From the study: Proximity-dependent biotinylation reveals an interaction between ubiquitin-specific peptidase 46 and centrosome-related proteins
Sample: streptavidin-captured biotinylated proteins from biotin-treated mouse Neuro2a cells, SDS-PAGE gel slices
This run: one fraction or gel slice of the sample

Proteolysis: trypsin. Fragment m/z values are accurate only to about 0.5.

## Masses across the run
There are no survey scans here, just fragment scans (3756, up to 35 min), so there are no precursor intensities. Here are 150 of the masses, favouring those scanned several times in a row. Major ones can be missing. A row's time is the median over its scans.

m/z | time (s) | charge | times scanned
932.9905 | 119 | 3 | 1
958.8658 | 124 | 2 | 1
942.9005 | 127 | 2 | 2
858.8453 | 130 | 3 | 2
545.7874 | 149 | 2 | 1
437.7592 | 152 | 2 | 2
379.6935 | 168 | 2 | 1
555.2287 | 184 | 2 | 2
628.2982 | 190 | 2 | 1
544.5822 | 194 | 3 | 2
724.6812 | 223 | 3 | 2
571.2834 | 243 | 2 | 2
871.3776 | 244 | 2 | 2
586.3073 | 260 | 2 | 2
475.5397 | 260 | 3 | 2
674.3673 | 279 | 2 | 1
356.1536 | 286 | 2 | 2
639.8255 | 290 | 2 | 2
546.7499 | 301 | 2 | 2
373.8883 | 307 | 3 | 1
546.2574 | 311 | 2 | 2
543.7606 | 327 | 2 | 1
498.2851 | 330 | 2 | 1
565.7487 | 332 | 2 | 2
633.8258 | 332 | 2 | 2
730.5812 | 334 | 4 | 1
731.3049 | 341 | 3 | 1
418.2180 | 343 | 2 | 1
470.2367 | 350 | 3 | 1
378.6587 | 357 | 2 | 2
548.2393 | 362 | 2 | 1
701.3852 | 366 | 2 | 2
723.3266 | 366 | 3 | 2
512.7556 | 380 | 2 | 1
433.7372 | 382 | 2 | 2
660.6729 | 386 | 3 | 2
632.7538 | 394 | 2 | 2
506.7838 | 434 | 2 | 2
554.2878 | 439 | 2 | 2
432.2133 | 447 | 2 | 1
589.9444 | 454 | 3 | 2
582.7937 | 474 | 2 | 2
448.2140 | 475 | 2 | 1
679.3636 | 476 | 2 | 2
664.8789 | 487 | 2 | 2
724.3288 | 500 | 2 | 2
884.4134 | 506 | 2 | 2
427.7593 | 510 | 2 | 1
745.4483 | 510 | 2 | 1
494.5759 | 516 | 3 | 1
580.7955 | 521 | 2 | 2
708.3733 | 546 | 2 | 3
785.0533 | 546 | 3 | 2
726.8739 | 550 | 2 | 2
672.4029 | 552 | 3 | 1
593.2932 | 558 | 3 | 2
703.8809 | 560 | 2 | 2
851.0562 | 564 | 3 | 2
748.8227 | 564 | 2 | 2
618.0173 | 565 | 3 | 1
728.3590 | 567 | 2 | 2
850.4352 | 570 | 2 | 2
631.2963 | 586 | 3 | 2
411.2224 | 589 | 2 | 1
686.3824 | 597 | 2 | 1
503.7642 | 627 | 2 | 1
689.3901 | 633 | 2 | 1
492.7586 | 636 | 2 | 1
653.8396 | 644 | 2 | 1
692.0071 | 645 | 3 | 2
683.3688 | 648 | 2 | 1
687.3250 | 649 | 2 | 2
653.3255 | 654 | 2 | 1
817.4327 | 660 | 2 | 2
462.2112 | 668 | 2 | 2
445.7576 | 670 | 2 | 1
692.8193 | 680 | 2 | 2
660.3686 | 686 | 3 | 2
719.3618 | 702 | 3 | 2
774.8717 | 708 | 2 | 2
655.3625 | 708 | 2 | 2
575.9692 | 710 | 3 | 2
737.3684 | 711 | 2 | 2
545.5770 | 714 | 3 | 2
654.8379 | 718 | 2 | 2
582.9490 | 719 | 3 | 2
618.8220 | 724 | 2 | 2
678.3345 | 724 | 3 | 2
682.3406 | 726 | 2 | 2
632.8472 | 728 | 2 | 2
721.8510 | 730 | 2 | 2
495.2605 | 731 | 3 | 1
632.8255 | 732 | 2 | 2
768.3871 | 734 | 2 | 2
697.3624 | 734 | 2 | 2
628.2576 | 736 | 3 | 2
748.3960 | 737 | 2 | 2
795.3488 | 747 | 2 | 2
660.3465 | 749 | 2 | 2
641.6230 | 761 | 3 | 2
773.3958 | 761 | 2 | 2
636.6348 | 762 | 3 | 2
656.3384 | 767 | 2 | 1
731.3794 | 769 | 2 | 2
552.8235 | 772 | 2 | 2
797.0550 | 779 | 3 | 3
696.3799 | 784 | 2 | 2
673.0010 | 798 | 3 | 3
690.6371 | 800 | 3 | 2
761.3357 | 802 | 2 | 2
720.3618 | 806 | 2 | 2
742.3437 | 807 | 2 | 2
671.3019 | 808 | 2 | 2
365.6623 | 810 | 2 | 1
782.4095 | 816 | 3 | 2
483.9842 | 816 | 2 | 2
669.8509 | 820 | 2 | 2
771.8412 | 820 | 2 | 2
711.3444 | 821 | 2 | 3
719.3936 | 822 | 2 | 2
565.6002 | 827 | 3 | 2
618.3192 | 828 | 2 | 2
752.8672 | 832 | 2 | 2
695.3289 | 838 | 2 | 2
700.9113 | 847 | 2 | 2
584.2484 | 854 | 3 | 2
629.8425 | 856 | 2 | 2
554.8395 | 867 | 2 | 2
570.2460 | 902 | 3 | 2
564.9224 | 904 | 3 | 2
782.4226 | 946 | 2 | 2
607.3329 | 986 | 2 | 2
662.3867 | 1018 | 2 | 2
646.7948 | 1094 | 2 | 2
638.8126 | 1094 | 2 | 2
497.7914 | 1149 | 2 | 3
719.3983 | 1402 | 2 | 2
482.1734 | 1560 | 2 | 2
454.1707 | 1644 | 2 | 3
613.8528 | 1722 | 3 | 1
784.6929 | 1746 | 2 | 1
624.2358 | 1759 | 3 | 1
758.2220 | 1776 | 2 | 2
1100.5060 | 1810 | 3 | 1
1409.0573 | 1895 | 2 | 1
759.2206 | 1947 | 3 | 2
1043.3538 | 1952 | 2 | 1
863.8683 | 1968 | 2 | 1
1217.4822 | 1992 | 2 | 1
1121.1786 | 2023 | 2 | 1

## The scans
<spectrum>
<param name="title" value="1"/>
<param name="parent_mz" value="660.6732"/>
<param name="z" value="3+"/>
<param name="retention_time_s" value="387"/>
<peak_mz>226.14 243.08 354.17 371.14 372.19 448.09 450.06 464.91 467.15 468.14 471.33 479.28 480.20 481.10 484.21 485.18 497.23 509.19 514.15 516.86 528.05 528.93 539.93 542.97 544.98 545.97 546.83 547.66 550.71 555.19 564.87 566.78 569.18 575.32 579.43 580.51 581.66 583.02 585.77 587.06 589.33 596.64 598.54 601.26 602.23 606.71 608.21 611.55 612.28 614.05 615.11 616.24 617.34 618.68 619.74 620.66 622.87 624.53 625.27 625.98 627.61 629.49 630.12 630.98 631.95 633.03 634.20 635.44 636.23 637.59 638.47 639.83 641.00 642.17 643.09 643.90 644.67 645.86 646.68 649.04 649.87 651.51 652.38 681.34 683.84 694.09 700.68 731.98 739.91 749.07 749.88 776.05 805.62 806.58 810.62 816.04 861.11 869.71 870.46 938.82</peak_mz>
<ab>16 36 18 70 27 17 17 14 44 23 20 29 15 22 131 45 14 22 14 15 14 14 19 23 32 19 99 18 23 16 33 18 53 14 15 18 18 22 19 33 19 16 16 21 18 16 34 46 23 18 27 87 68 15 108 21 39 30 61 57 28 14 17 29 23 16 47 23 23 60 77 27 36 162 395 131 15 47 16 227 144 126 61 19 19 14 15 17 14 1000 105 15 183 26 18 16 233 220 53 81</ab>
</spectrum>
Marked peaks:
643.09	y12^2+
749.07	y14^2+ +PN
805.62	y15^2+ +I
869.71	y16^2+ +Q
243.08	b2 +NQ
371.14	b3 +Q
484.21	b4 +I
485.18	b4 isotope
Best candidate: NQQIPNPPTSTSEDVKPK (90%)
Source protein: LIM and calponin homology domains-containing protein 1 (Limch1, Q3UH68)

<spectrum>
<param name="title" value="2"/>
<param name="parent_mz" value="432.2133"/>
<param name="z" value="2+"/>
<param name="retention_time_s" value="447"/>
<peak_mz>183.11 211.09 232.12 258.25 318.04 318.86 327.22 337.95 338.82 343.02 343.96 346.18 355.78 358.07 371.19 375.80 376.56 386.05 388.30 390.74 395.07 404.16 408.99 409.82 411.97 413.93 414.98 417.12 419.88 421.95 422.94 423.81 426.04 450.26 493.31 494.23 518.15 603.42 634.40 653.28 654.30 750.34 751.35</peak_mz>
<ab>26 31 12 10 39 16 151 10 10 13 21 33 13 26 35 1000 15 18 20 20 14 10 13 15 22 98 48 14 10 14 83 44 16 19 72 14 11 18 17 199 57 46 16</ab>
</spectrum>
Marked peaks:
346.18	y3 +NGR
493.31	y4 +F
653.28	y5 +C(+57.02)
327.22	y5^2+
750.34	y6 +P
375.80	y6^2+
211.09	b2 +LP
371.19	b3 +C(+57.02)
183.11	a2
422.94	prec-18^2+
494.23	y4 isotope
654.30	y5 isotope
751.35	y6 isotope
Best candidate: LPC(+57.02)FNGR (99%)
Source protein: Segment polarity protein dishevelled homolog DVL-3 (Dvl3, Q61062) (or a close relative)

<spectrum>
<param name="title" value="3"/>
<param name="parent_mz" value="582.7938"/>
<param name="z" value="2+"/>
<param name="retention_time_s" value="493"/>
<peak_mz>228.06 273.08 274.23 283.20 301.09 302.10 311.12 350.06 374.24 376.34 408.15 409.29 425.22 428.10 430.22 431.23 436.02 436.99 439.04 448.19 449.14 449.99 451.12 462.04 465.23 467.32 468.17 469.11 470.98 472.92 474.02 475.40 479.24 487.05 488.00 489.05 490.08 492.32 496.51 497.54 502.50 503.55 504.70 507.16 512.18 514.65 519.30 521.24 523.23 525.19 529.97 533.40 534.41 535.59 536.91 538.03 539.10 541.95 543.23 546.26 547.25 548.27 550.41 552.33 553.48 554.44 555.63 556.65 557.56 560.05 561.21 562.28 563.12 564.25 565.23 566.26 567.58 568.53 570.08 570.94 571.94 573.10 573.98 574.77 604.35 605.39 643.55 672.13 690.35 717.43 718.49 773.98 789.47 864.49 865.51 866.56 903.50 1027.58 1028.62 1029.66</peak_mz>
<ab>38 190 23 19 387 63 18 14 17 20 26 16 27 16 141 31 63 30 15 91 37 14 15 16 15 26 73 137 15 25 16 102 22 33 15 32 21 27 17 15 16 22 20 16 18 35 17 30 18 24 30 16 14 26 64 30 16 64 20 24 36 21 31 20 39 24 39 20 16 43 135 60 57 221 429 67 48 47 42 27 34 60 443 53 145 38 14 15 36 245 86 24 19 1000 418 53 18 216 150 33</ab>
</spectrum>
Marked peaks:
376.34	y3 +NSR
475.40	y4 +V
604.35	y5 +E
717.43	y6 +I
864.49	y7 +F
1027.58	y8 +Y
301.09	b2 +HY
448.19	b3 +F
561.21	b4 +I
690.35	b5 +E
430.22	b3-18
273.08	a2
573.98	prec-18^2+
449.14	b3 isotope
562.28	b4 isotope
605.39	y5 isotope
718.49	y6 isotope
865.51	y7 isotope
1028.62	y8 isotope
Best candidate: HYFIEVNSR (99%)
Source protein: Pyruvate carboxylase, mitochondrial (Pc, Q05920)

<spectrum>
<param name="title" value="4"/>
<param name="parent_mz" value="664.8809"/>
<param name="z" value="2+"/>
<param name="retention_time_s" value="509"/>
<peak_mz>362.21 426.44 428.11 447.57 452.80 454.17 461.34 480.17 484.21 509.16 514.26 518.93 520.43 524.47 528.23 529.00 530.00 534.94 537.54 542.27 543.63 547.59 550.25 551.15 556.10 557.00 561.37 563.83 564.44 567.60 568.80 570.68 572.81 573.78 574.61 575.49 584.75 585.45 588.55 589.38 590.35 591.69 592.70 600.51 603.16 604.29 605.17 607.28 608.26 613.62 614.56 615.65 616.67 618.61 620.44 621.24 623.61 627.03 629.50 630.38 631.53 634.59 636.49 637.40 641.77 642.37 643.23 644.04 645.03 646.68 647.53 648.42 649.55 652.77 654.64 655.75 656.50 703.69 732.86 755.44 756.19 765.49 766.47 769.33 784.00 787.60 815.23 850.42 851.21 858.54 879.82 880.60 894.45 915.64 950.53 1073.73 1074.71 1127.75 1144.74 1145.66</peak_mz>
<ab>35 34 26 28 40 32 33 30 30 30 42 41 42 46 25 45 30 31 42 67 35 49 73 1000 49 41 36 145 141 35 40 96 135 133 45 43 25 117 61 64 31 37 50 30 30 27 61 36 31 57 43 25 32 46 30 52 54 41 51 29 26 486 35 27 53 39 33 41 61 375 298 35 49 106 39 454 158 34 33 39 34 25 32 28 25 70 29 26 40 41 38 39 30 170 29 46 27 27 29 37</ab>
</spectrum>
Marked peaks:
362.21	y4
461.34	y5 +V
787.60	y8 +NVI
858.54	y9 +A
915.64	y10 +G
1073.73	y12 +GT
1144.74	y13 +A
572.81	y13^2+
755.44	b9
563.83	y13-18^2+
524.47	b7-18
655.75	prec-18^2+
1074.71	y12 isotope
Best candidate: AIAGTGANVIVTGGK (99%)
Source protein: T-complex protein 1 subunit theta (Cct8, P42932)

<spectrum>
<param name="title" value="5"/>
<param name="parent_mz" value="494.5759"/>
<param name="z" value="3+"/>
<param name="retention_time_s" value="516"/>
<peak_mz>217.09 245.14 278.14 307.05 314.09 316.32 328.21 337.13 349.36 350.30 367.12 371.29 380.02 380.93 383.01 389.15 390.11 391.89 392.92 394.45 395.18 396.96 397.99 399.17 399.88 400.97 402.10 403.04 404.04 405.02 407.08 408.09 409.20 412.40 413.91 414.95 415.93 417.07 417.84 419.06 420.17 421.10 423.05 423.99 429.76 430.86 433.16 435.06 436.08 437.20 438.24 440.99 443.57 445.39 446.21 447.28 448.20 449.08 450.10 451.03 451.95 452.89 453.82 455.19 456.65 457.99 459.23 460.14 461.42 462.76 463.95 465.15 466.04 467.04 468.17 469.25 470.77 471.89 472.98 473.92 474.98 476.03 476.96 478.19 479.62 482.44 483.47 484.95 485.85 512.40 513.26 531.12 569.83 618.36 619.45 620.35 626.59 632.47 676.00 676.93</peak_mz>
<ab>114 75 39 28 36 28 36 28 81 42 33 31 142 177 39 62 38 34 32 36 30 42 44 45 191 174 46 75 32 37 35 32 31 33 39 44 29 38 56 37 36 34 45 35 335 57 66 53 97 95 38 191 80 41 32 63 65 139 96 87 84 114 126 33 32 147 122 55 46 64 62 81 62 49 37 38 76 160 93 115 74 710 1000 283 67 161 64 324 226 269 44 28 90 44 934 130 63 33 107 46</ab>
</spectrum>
Marked peaks:
278.14	y2 +MK
512.40	y9^2+
569.83	y10^2+ +D
619.45	y11^2+ +V
676.00	y12^2+ +I
245.14	b2 +MI
217.09	a2
Best candidate: MIVDPVEPHGEMK (99%)
Source protein: Transcription intermediary factor 1-beta (Trim28, Q62318)

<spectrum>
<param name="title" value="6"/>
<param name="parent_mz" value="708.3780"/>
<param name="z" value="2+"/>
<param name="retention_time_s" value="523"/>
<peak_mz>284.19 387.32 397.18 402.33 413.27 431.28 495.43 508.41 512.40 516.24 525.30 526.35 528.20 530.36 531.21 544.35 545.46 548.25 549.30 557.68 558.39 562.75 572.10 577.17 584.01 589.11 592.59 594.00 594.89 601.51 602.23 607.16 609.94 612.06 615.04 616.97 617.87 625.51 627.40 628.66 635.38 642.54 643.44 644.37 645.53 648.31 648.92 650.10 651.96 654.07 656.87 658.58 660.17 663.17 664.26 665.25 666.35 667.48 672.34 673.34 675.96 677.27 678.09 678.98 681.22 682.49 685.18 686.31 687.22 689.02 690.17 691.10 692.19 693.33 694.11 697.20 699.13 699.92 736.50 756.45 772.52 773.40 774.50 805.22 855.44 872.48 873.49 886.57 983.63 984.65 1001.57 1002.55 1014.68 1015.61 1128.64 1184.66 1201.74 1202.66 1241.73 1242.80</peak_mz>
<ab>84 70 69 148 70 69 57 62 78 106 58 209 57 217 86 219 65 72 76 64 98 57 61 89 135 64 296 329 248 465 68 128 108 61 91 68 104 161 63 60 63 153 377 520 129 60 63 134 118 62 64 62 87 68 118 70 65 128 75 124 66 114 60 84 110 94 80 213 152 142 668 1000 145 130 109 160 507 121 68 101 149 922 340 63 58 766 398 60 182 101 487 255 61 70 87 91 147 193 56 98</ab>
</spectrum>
Marked peaks:
402.33	y3 +NLR
530.36	y4 +Q
644.37	y5 +N
773.40	y6 +E
872.48	y7 +V
1001.57	y8 +E
1201.74	y10 +SL
601.51	y10^2+
651.96	y11^2+ +T
544.35	b5
643.44	b6 +V
772.52	b7 +E
886.57	b8 +N
1014.68	b9 +Q
1128.64	b10 +N
1241.73	b11 +L
512.40	y4-18
627.40	y5-17
756.45	y6-17
855.44	y7-17
1184.66	y10-17
284.19	b3-18
526.35	b5-18
699.13	prec-18^2+
531.21	y4 isotope
545.46	b5 isotope
645.53	y5 isotope
774.50	y6 isotope
873.49	y7 isotope
1002.55	y8 isotope
Best candidate: ITSLEVENQNLR (99%)
Source protein: Elongation factor 1-delta (Eef1d, P57776)

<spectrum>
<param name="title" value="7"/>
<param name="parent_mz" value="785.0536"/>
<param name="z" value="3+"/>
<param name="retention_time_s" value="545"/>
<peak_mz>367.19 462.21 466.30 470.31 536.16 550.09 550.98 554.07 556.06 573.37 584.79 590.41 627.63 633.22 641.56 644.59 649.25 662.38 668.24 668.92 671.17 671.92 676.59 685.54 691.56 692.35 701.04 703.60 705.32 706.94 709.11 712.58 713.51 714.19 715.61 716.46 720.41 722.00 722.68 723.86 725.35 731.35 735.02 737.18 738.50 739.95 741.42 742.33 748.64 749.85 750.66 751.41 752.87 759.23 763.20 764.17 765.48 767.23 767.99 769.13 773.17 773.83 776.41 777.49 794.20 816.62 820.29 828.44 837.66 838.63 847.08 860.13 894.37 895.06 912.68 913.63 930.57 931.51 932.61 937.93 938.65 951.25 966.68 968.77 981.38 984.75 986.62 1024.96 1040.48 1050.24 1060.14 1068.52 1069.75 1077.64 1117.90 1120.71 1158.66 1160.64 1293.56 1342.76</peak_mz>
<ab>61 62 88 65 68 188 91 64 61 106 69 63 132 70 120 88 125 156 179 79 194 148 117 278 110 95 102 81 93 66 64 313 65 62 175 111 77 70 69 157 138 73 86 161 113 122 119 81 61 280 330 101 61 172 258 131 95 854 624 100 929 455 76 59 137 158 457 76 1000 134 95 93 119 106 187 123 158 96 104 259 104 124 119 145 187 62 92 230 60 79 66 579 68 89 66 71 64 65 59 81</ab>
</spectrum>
Marked peaks:
715.61	y7
816.62	y8 +T
930.57	y9 +N
462.21	b5
662.38	b7 +SI
641.56	b14^2+
712.58	b16^2+ +AA
820.29	b18^2+ +NT
968.77	b21^2+ +PTV
912.68	y9-18
750.66	y16-18^2+
837.66	y18-18^2+
731.35	b8-18
703.60	b16-18^2+
913.63	y9-18 isotope
931.51	y9 isotope
Best candidate: AESSSSISSSASLSAANTPTVGVSR (90%)
Source protein: F-BAR domain only protein 2 (Fcho2, Q3UQN2)

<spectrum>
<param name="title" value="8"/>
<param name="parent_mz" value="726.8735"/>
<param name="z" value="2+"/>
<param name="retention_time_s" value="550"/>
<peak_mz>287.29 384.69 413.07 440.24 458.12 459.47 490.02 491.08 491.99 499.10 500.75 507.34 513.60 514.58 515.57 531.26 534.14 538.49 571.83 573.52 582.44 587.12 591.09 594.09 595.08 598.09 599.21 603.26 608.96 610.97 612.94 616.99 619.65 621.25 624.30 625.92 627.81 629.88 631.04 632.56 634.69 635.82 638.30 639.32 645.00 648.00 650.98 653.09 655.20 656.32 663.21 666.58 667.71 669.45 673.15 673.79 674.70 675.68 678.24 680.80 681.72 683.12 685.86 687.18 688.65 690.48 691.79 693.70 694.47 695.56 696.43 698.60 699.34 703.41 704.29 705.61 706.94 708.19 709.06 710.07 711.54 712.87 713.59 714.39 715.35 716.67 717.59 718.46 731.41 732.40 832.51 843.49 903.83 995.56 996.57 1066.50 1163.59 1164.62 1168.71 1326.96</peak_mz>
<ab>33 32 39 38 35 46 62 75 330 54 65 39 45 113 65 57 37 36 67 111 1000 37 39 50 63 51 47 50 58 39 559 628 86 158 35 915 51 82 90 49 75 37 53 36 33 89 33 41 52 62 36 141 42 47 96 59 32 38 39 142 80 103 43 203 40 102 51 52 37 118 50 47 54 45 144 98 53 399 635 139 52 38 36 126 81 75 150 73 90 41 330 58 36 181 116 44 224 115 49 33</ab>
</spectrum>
Marked peaks:
731.41	y7
832.51	y8 +T
995.56	y9 +Y
1066.50	y10 +A
1163.59	y11 +P
582.44	y11^2+
625.92	y12^2+ +S
458.12	b5
621.25	b6 +Y
714.39	y7-17
573.52	y11-18^2+
616.99	y12-18^2+
440.24	b5-18
603.26	b6-18
704.29	b7-18
732.40	y7 isotope
996.57	y9 isotope
1164.62	y11 isotope
Best candidate: MASPAYTPLTTTAK (99%)
Source protein: Liprin-beta-2 (Ppfibp2, O35711)

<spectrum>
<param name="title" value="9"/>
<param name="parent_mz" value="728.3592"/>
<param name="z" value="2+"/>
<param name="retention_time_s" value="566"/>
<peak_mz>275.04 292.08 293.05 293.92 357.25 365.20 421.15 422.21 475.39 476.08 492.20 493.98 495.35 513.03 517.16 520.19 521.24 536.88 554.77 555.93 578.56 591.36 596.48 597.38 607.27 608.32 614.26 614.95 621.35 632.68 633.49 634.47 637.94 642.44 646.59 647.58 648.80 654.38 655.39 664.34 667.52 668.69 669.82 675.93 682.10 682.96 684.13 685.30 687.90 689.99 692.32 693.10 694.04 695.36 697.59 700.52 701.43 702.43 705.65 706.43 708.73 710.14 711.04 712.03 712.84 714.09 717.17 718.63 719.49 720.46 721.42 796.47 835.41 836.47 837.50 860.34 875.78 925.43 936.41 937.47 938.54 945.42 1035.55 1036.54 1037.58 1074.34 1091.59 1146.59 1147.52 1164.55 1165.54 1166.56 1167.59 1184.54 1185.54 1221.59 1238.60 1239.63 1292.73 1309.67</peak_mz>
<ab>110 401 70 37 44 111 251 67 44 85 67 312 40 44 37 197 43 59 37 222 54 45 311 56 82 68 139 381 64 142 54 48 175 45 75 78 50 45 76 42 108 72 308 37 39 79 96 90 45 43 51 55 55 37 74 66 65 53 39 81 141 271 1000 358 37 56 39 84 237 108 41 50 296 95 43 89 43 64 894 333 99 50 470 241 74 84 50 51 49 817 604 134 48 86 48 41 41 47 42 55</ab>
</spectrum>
Marked peaks:
365.20	y3 +FAK
607.27	y5 +LE
835.41	y7 +NN
936.41	y8 +T
1035.55	y9 +V
1164.55	y10 +E
292.08	b2 +YQ
421.15	b3 +E
520.19	b4 +V
621.35	b5 +T
1091.59	b9
1238.60	b10 +F
1309.67	b11 +A
1146.59	y10-18
637.94	y11-18^2+
275.04	b2-17
945.42	b8-17
1074.34	b9-17
1221.59	b10-17
492.20	a4
719.49	prec-18^2+
422.21	b3 isotope
521.24	b4 isotope
836.47	y7 isotope
937.47	y8 isotope
1036.54	y9 isotope
1165.54	y10 isotope
Best candidate: YQEVTNNLEFAK (99%)
Source protein: Caprin-1 (Caprin1, Q60865)

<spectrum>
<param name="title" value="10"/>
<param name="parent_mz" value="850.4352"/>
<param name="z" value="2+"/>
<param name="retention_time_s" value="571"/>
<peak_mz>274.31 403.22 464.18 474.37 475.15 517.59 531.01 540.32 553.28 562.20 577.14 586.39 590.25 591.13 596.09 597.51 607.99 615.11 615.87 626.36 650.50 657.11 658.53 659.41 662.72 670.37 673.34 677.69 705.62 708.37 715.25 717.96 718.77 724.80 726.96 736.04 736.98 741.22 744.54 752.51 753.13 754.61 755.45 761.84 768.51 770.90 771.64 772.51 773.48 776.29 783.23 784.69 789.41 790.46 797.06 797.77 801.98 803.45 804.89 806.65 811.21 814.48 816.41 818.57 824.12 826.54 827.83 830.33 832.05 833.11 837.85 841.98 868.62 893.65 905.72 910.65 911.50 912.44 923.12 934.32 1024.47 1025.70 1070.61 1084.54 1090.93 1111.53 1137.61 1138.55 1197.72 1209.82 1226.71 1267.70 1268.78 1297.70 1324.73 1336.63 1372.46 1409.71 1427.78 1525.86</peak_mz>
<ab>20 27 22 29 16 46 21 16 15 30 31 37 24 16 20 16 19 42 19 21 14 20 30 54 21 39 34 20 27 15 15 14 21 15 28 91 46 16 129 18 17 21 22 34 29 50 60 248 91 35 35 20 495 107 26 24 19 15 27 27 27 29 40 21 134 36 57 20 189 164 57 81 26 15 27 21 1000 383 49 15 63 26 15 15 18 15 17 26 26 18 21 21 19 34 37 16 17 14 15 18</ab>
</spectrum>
Marked peaks:
403.22	y3 +EVR
474.37	y4 +A
814.48	y7 +PQD
911.50	y8 +P
1024.47	y9 +L
1138.55	y10 +N
1267.70	y11 +E
1324.73	y12 +G
744.54	y13^2+ +Y
562.20	b5
789.41	b7 +NL
1226.71	b11
1297.70	b12 +A
658.53	b6-18
659.41	b6-17
772.51	b7-17
773.48	b7-17 isotope
790.46	b7 isotope
912.44	y8 isotope
1268.78	y11 isotope
Best candidate: VLYGENLPPQDAEVR (99%)
Source protein: Dual specificity protein kinase TTK (Ttk, P35761)

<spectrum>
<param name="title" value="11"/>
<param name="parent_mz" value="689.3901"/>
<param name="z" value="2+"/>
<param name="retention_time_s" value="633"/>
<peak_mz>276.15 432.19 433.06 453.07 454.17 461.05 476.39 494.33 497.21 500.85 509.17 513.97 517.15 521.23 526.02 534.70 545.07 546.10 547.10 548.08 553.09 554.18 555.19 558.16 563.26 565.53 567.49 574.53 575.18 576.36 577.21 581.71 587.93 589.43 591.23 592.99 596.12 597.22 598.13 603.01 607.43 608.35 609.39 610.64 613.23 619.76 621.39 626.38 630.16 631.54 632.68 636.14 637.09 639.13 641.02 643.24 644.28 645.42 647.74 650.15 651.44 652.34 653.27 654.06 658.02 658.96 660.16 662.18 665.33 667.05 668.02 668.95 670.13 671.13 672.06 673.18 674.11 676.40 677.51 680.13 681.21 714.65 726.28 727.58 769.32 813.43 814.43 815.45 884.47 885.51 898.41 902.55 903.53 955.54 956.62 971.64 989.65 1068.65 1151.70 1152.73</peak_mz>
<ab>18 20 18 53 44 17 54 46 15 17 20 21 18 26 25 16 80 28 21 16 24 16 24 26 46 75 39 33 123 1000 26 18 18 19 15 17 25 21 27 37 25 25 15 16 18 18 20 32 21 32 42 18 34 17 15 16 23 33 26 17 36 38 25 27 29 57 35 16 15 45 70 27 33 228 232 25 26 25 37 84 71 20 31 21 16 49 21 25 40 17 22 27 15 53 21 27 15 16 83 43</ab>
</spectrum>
Marked peaks:
563.26	y5
813.43	y7 +SY
955.54	y9 +AA
1151.70	y11 +PV
576.36	y11^2+
494.33	b5
565.53	b6 +A
652.34	b7 +S
815.45	b8 +Y
902.55	b9 +S
680.13	prec-18^2+
814.43	y7 isotope
903.53	b9 isotope
956.62	y9 isotope
1152.73	y11 isotope
Best candidate: ILPVAASYSTVTR (99%)
Source protein: Gamma-tubulin complex component 2 (Tubgcp2, Q921G8)

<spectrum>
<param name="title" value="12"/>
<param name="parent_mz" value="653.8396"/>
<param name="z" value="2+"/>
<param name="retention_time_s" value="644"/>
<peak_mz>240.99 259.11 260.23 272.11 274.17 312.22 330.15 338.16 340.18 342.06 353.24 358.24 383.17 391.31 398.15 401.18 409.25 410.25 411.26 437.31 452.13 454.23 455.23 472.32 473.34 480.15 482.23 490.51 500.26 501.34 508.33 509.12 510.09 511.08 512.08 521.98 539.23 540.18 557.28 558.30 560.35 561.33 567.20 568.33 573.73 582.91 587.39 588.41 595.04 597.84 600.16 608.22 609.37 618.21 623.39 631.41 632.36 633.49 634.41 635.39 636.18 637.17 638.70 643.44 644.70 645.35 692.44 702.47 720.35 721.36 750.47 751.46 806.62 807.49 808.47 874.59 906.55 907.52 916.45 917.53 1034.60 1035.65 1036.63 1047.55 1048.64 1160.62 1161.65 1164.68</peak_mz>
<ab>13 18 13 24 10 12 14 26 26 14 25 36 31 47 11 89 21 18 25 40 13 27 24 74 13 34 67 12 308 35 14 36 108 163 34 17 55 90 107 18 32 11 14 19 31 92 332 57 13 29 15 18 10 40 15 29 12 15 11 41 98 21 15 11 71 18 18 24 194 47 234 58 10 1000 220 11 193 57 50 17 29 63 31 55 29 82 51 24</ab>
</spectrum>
Marked peaks:
391.31	y3 +MIK
587.39	y5 +PV
750.47	y6 +Y
807.49	y7 +G
906.55	y8 +V
1035.65	y9 +E
1164.68	y10 +E
582.91	y10^2+
272.11	b3 +AAE
401.18	b4 +E
500.26	b5 +V
557.28	b6 +G
720.35	b7 +Y
916.45	b9 +PV
1047.55	b10 +M
1160.62	b11 +I
383.17	b4-18
482.23	b5-18
539.23	b6-18
702.47	b7-18
501.34	b5 isotope
558.30	b6 isotope
588.41	y5 isotope
721.36	b7 isotope
751.46	y6 isotope
808.47	y7 isotope
907.52	y8 isotope
917.53	b9 isotope
1036.63	y9 isotope
1048.64	b10 isotope
1161.65	b11 isotope
Best candidate: AAEEVGYPVMIK (99%)
Source protein: Acetyl-CoA carboxylase 1 (Acaca, Q5SWU9)

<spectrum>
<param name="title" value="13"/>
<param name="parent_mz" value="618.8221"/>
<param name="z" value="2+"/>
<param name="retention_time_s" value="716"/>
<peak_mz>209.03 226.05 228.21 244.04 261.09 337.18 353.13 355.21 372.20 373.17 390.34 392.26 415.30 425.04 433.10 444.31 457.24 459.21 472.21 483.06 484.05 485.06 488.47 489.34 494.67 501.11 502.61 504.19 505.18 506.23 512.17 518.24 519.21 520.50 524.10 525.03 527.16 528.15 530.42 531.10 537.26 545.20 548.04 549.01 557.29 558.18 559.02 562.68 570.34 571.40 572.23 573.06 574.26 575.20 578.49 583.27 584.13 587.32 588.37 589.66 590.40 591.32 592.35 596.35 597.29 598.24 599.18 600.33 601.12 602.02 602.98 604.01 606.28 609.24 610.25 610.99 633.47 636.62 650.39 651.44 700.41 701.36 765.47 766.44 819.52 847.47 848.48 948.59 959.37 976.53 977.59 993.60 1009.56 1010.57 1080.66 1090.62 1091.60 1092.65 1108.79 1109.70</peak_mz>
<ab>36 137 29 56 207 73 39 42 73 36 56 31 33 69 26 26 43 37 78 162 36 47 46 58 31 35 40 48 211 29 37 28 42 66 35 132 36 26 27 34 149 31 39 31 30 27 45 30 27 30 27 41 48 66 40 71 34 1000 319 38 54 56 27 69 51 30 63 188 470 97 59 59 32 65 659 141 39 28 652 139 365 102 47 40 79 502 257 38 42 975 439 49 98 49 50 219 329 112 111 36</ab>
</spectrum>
Marked peaks:
261.09	y2 +NK
390.34	y3 +E
537.26	y4 +F
650.39	y5 +L
765.47	y6 +D
1009.56	y8 +PF
505.18	y8^2+
1080.66	y9 +A
228.21	b2 +RA
472.21	b4 +PF
587.32	b5 +D
700.41	b6 +L
847.47	b7 +F
976.53	b8 +E
1090.62	b9 +N
372.20	y3-18
570.34	b5-17
444.31	a4
610.25	prec-18^2+
588.37	b5 isotope
651.44	y5 isotope
701.36	b6 isotope
848.48	b7 isotope
977.59	b8 isotope
1010.57	y8 isotope
Best candidate: RAPFDLFENK (99%)
Source protein: Heat shock protein HSP 90-beta (Hsp90ab1, P11499)

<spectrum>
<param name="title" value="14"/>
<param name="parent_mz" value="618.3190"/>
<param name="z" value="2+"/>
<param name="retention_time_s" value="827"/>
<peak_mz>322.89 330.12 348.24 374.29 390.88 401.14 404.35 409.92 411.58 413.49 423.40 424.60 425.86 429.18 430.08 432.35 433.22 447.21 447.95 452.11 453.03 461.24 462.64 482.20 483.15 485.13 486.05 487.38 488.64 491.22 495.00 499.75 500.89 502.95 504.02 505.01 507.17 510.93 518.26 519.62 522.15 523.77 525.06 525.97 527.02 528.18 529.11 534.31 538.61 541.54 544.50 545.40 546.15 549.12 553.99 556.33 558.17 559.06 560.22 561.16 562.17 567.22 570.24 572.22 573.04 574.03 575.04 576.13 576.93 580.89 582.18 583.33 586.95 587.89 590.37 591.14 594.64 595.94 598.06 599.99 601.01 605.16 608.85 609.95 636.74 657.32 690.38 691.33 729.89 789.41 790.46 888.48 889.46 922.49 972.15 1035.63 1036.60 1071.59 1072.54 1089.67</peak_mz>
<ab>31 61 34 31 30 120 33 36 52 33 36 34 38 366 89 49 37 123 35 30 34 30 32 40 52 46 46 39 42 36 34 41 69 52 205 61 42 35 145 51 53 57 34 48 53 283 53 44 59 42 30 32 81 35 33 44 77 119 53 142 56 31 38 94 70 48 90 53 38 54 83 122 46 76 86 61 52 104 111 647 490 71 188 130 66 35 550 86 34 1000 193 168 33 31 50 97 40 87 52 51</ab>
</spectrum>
Marked peaks:
432.35	y3 +WVK
561.16	y4 +E
690.38	y5 +E
789.41	y6 +V
888.48	y7 +V
1035.63	y8 +F
348.24	b3 +EAF
447.21	b4 +V
546.15	b5 +V
330.12	b3-18
429.18	b4-18
528.18	b5-18
657.32	b6-18
1071.59	b9-18
518.26	y8^2+ or a5
430.08	b4-18 isotope
529.11	b5-18 isotope
562.17	y4 isotope
691.33	y5 isotope
790.46	y6 isotope
889.46	y7 isotope
1036.60	y8 isotope
1072.54	b9-18 isotope
Best candidate: EAFVVEEWVK (99%)
Source protein: Coatomer subunit beta' (Copb2, O55029)

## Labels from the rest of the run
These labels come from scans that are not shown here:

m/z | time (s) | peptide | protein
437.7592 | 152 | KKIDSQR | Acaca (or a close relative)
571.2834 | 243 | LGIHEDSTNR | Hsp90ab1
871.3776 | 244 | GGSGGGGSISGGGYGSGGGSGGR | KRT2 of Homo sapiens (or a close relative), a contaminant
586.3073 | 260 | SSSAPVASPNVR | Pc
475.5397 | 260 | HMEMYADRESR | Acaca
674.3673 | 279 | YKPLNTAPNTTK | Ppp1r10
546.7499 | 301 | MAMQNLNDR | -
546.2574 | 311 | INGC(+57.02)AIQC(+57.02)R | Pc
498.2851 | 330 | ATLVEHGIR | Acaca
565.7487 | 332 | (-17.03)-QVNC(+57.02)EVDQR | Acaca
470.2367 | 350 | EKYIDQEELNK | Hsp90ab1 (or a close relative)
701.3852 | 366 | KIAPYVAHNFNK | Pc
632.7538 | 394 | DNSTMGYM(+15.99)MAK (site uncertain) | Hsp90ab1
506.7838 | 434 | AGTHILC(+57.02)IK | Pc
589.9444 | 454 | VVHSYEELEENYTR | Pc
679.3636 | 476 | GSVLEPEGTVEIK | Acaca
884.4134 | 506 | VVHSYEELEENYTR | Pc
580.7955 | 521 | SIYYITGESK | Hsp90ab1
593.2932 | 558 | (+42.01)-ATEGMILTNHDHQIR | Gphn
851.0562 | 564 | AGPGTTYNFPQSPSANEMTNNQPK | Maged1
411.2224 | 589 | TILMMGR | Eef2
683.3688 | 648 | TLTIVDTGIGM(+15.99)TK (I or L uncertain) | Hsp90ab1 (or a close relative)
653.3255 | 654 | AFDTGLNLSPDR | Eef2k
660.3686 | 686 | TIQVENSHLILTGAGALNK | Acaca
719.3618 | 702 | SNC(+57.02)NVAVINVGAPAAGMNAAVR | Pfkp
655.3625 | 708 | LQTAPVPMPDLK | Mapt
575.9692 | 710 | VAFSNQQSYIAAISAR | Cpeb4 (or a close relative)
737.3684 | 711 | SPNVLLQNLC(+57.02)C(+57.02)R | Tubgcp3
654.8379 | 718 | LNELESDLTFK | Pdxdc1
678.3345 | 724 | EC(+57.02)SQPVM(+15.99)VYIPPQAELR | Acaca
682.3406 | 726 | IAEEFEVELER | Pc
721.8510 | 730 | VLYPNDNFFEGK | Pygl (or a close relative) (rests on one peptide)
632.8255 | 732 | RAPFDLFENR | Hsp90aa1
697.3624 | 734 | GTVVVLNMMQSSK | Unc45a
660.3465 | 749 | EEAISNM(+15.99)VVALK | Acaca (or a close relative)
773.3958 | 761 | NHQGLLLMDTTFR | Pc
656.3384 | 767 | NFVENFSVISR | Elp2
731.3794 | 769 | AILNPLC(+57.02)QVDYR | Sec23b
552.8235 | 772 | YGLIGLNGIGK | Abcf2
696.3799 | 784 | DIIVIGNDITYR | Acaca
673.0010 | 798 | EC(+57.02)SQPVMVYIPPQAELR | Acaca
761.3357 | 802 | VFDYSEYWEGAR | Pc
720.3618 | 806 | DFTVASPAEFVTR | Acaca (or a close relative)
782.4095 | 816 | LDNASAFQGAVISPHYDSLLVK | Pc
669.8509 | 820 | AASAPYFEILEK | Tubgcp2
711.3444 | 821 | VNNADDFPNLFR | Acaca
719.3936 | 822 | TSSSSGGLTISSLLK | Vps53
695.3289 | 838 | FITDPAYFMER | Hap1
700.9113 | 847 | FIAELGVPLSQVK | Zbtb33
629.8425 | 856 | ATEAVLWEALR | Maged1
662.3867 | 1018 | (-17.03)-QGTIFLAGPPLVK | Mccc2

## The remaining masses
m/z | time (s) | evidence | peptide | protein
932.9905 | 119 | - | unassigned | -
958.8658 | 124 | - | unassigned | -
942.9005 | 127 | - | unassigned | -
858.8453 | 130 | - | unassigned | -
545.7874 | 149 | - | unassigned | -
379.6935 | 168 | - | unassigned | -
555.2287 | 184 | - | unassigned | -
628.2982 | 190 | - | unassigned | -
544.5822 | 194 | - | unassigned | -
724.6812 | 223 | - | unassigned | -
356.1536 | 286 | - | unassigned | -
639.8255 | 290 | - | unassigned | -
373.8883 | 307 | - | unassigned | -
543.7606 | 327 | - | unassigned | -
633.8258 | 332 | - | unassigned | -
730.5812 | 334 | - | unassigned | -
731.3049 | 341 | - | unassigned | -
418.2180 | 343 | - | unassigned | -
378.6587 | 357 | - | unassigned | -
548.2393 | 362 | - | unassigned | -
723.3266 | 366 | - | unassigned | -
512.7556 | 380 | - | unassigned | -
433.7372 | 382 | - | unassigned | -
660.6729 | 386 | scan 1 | NQQIPNPPTSTSEDVKPK | Limch1
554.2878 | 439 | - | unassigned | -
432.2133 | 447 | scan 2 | LPC(+57.02)FNGR | Dvl3 (or a close relative)
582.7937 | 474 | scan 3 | HYFIEVNSR | Pc
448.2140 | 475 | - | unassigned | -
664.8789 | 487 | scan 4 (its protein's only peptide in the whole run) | AIAGTGANVIVTGGK | Cct8 (rests on one peptide)
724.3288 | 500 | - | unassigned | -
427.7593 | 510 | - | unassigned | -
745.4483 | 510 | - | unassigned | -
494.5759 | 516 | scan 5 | MIVDPVEPHGEMK | Trim28
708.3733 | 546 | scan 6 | ITSLEVENQNLR | Eef1d
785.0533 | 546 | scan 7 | AESSSSISSSASLSAANTPTVGVSR | Fcho2
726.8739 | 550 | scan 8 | MASPAYTPLTTTAK | Ppfibp2
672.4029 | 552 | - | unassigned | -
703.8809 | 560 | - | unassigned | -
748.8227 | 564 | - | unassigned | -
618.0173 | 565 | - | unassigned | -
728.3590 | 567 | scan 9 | YQEVTNNLEFAK | Caprin1
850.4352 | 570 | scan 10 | VLYGENLPPQDAEVR | Ttk
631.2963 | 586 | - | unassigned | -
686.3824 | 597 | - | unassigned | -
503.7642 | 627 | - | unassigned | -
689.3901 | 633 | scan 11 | ILPVAASYSTVTR | Tubgcp2
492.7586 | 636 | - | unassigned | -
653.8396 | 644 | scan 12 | AAEEVGYPVMIK | Acaca
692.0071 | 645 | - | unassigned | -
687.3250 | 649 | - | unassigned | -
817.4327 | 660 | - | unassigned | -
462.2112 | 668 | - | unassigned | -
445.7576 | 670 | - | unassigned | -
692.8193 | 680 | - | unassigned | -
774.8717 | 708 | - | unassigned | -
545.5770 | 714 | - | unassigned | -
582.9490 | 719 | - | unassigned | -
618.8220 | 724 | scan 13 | RAPFDLFENK | Hsp90ab1
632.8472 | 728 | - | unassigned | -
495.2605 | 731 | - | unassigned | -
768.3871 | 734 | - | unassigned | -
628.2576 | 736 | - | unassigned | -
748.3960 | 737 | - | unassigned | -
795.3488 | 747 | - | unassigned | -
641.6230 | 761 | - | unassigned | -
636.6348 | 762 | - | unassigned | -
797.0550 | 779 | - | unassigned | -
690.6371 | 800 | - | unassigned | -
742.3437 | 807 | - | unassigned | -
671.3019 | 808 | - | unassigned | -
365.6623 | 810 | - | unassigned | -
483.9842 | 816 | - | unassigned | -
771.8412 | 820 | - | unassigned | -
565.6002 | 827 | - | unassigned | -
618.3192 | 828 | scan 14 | EAFVVEEWVK | Copb2
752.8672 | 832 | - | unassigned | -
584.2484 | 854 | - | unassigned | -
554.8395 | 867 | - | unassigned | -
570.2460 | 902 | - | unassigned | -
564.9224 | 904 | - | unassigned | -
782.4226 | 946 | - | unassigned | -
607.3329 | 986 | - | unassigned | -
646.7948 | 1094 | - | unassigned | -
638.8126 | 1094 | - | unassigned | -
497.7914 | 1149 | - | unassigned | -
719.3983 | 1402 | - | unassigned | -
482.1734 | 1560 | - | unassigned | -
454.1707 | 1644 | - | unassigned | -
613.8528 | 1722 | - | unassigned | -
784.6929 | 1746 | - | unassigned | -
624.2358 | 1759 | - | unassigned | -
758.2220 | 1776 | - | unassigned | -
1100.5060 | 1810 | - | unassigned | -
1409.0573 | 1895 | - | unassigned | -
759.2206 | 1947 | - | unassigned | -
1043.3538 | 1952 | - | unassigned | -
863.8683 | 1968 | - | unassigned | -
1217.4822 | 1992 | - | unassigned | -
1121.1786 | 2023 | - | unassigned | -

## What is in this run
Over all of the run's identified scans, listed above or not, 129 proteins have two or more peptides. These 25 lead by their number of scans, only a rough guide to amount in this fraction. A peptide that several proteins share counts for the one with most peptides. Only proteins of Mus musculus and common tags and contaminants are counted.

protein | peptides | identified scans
Acetyl-CoA carboxylase 1 (Acaca, Q5SWU9) | 89 | 128
Pyruvate carboxylase, mitochondrial (Pc, Q05920) | 61 | 123
Heat shock protein HSP 90-beta (Hsp90ab1, P11499) | 32 | 44
Keratin, type II cytoskeletal 1 (KRT1, P04264, Homo sapiens), a common contaminant | 22 | 28
Coatomer subunit beta' (Copb2, O55029) | 20 | 24
WD repeat-containing protein 48 (Wdr48, Q8BH57) | 18 | 22
Elongation factor 2 (Eef2, P58252) | 20 | 20
Propionyl-CoA carboxylase alpha chain, mitochondrial (Pcca, Q91ZA3) | 19 | 20
A-kinase anchor protein 8 (Akap8, Q9DBR0) | 19 | 20
Coatomer subunit gamma-2 (Copg2, Q9QXK3) | 18 | 20
Cold shock domain-containing protein E1 (Csde1, Q91W50) | 15 | 20
Segment polarity protein dishevelled homolog DVL-3 (Dvl3, Q61062) | 16 | 18
Trypsin (P00761, Sus scrofa), a common contaminant | 5 | 18
Methylcrotonoyl-CoA carboxylase subunit alpha, mitochondrial (Mccc1, Q99MR8) | 17 | 17
Keratin, type I cytoskeletal 10 (KRT10, P13645, Homo sapiens), a common contaminant | 15 | 17
Coatomer subunit beta (Copb1, Q9JIF7) | 14 | 16
Endoplasmin (Hsp90b1, P08113) | 14 | 15
Melanoma-associated antigen D1 (Maged1, Q9QYH6) | 13 | 15
Keratin, type I cytoskeletal 9 (KRT9, P35527, Homo sapiens), a common contaminant | 10 | 14
Methionine--tRNA ligase, cytoplasmic (Mars1, Q68FL6) | 12 | 13
Putative gag-pol protein (gag-pol, Q1W5W7) | 12 | 13
Heat shock protein HSP 90-alpha (Hsp90aa1, P07901) | 11 | 13
Protein argonaute-2 (Ago2, Q8CJG0) | 11 | 11
Segment polarity protein dishevelled homolog DVL-2 (Dvl2, Q60838) | 9 | 11
ATP-dependent 6-phosphofructokinase, platelet type (Pfkp, Q9WUA3) | 9 | 11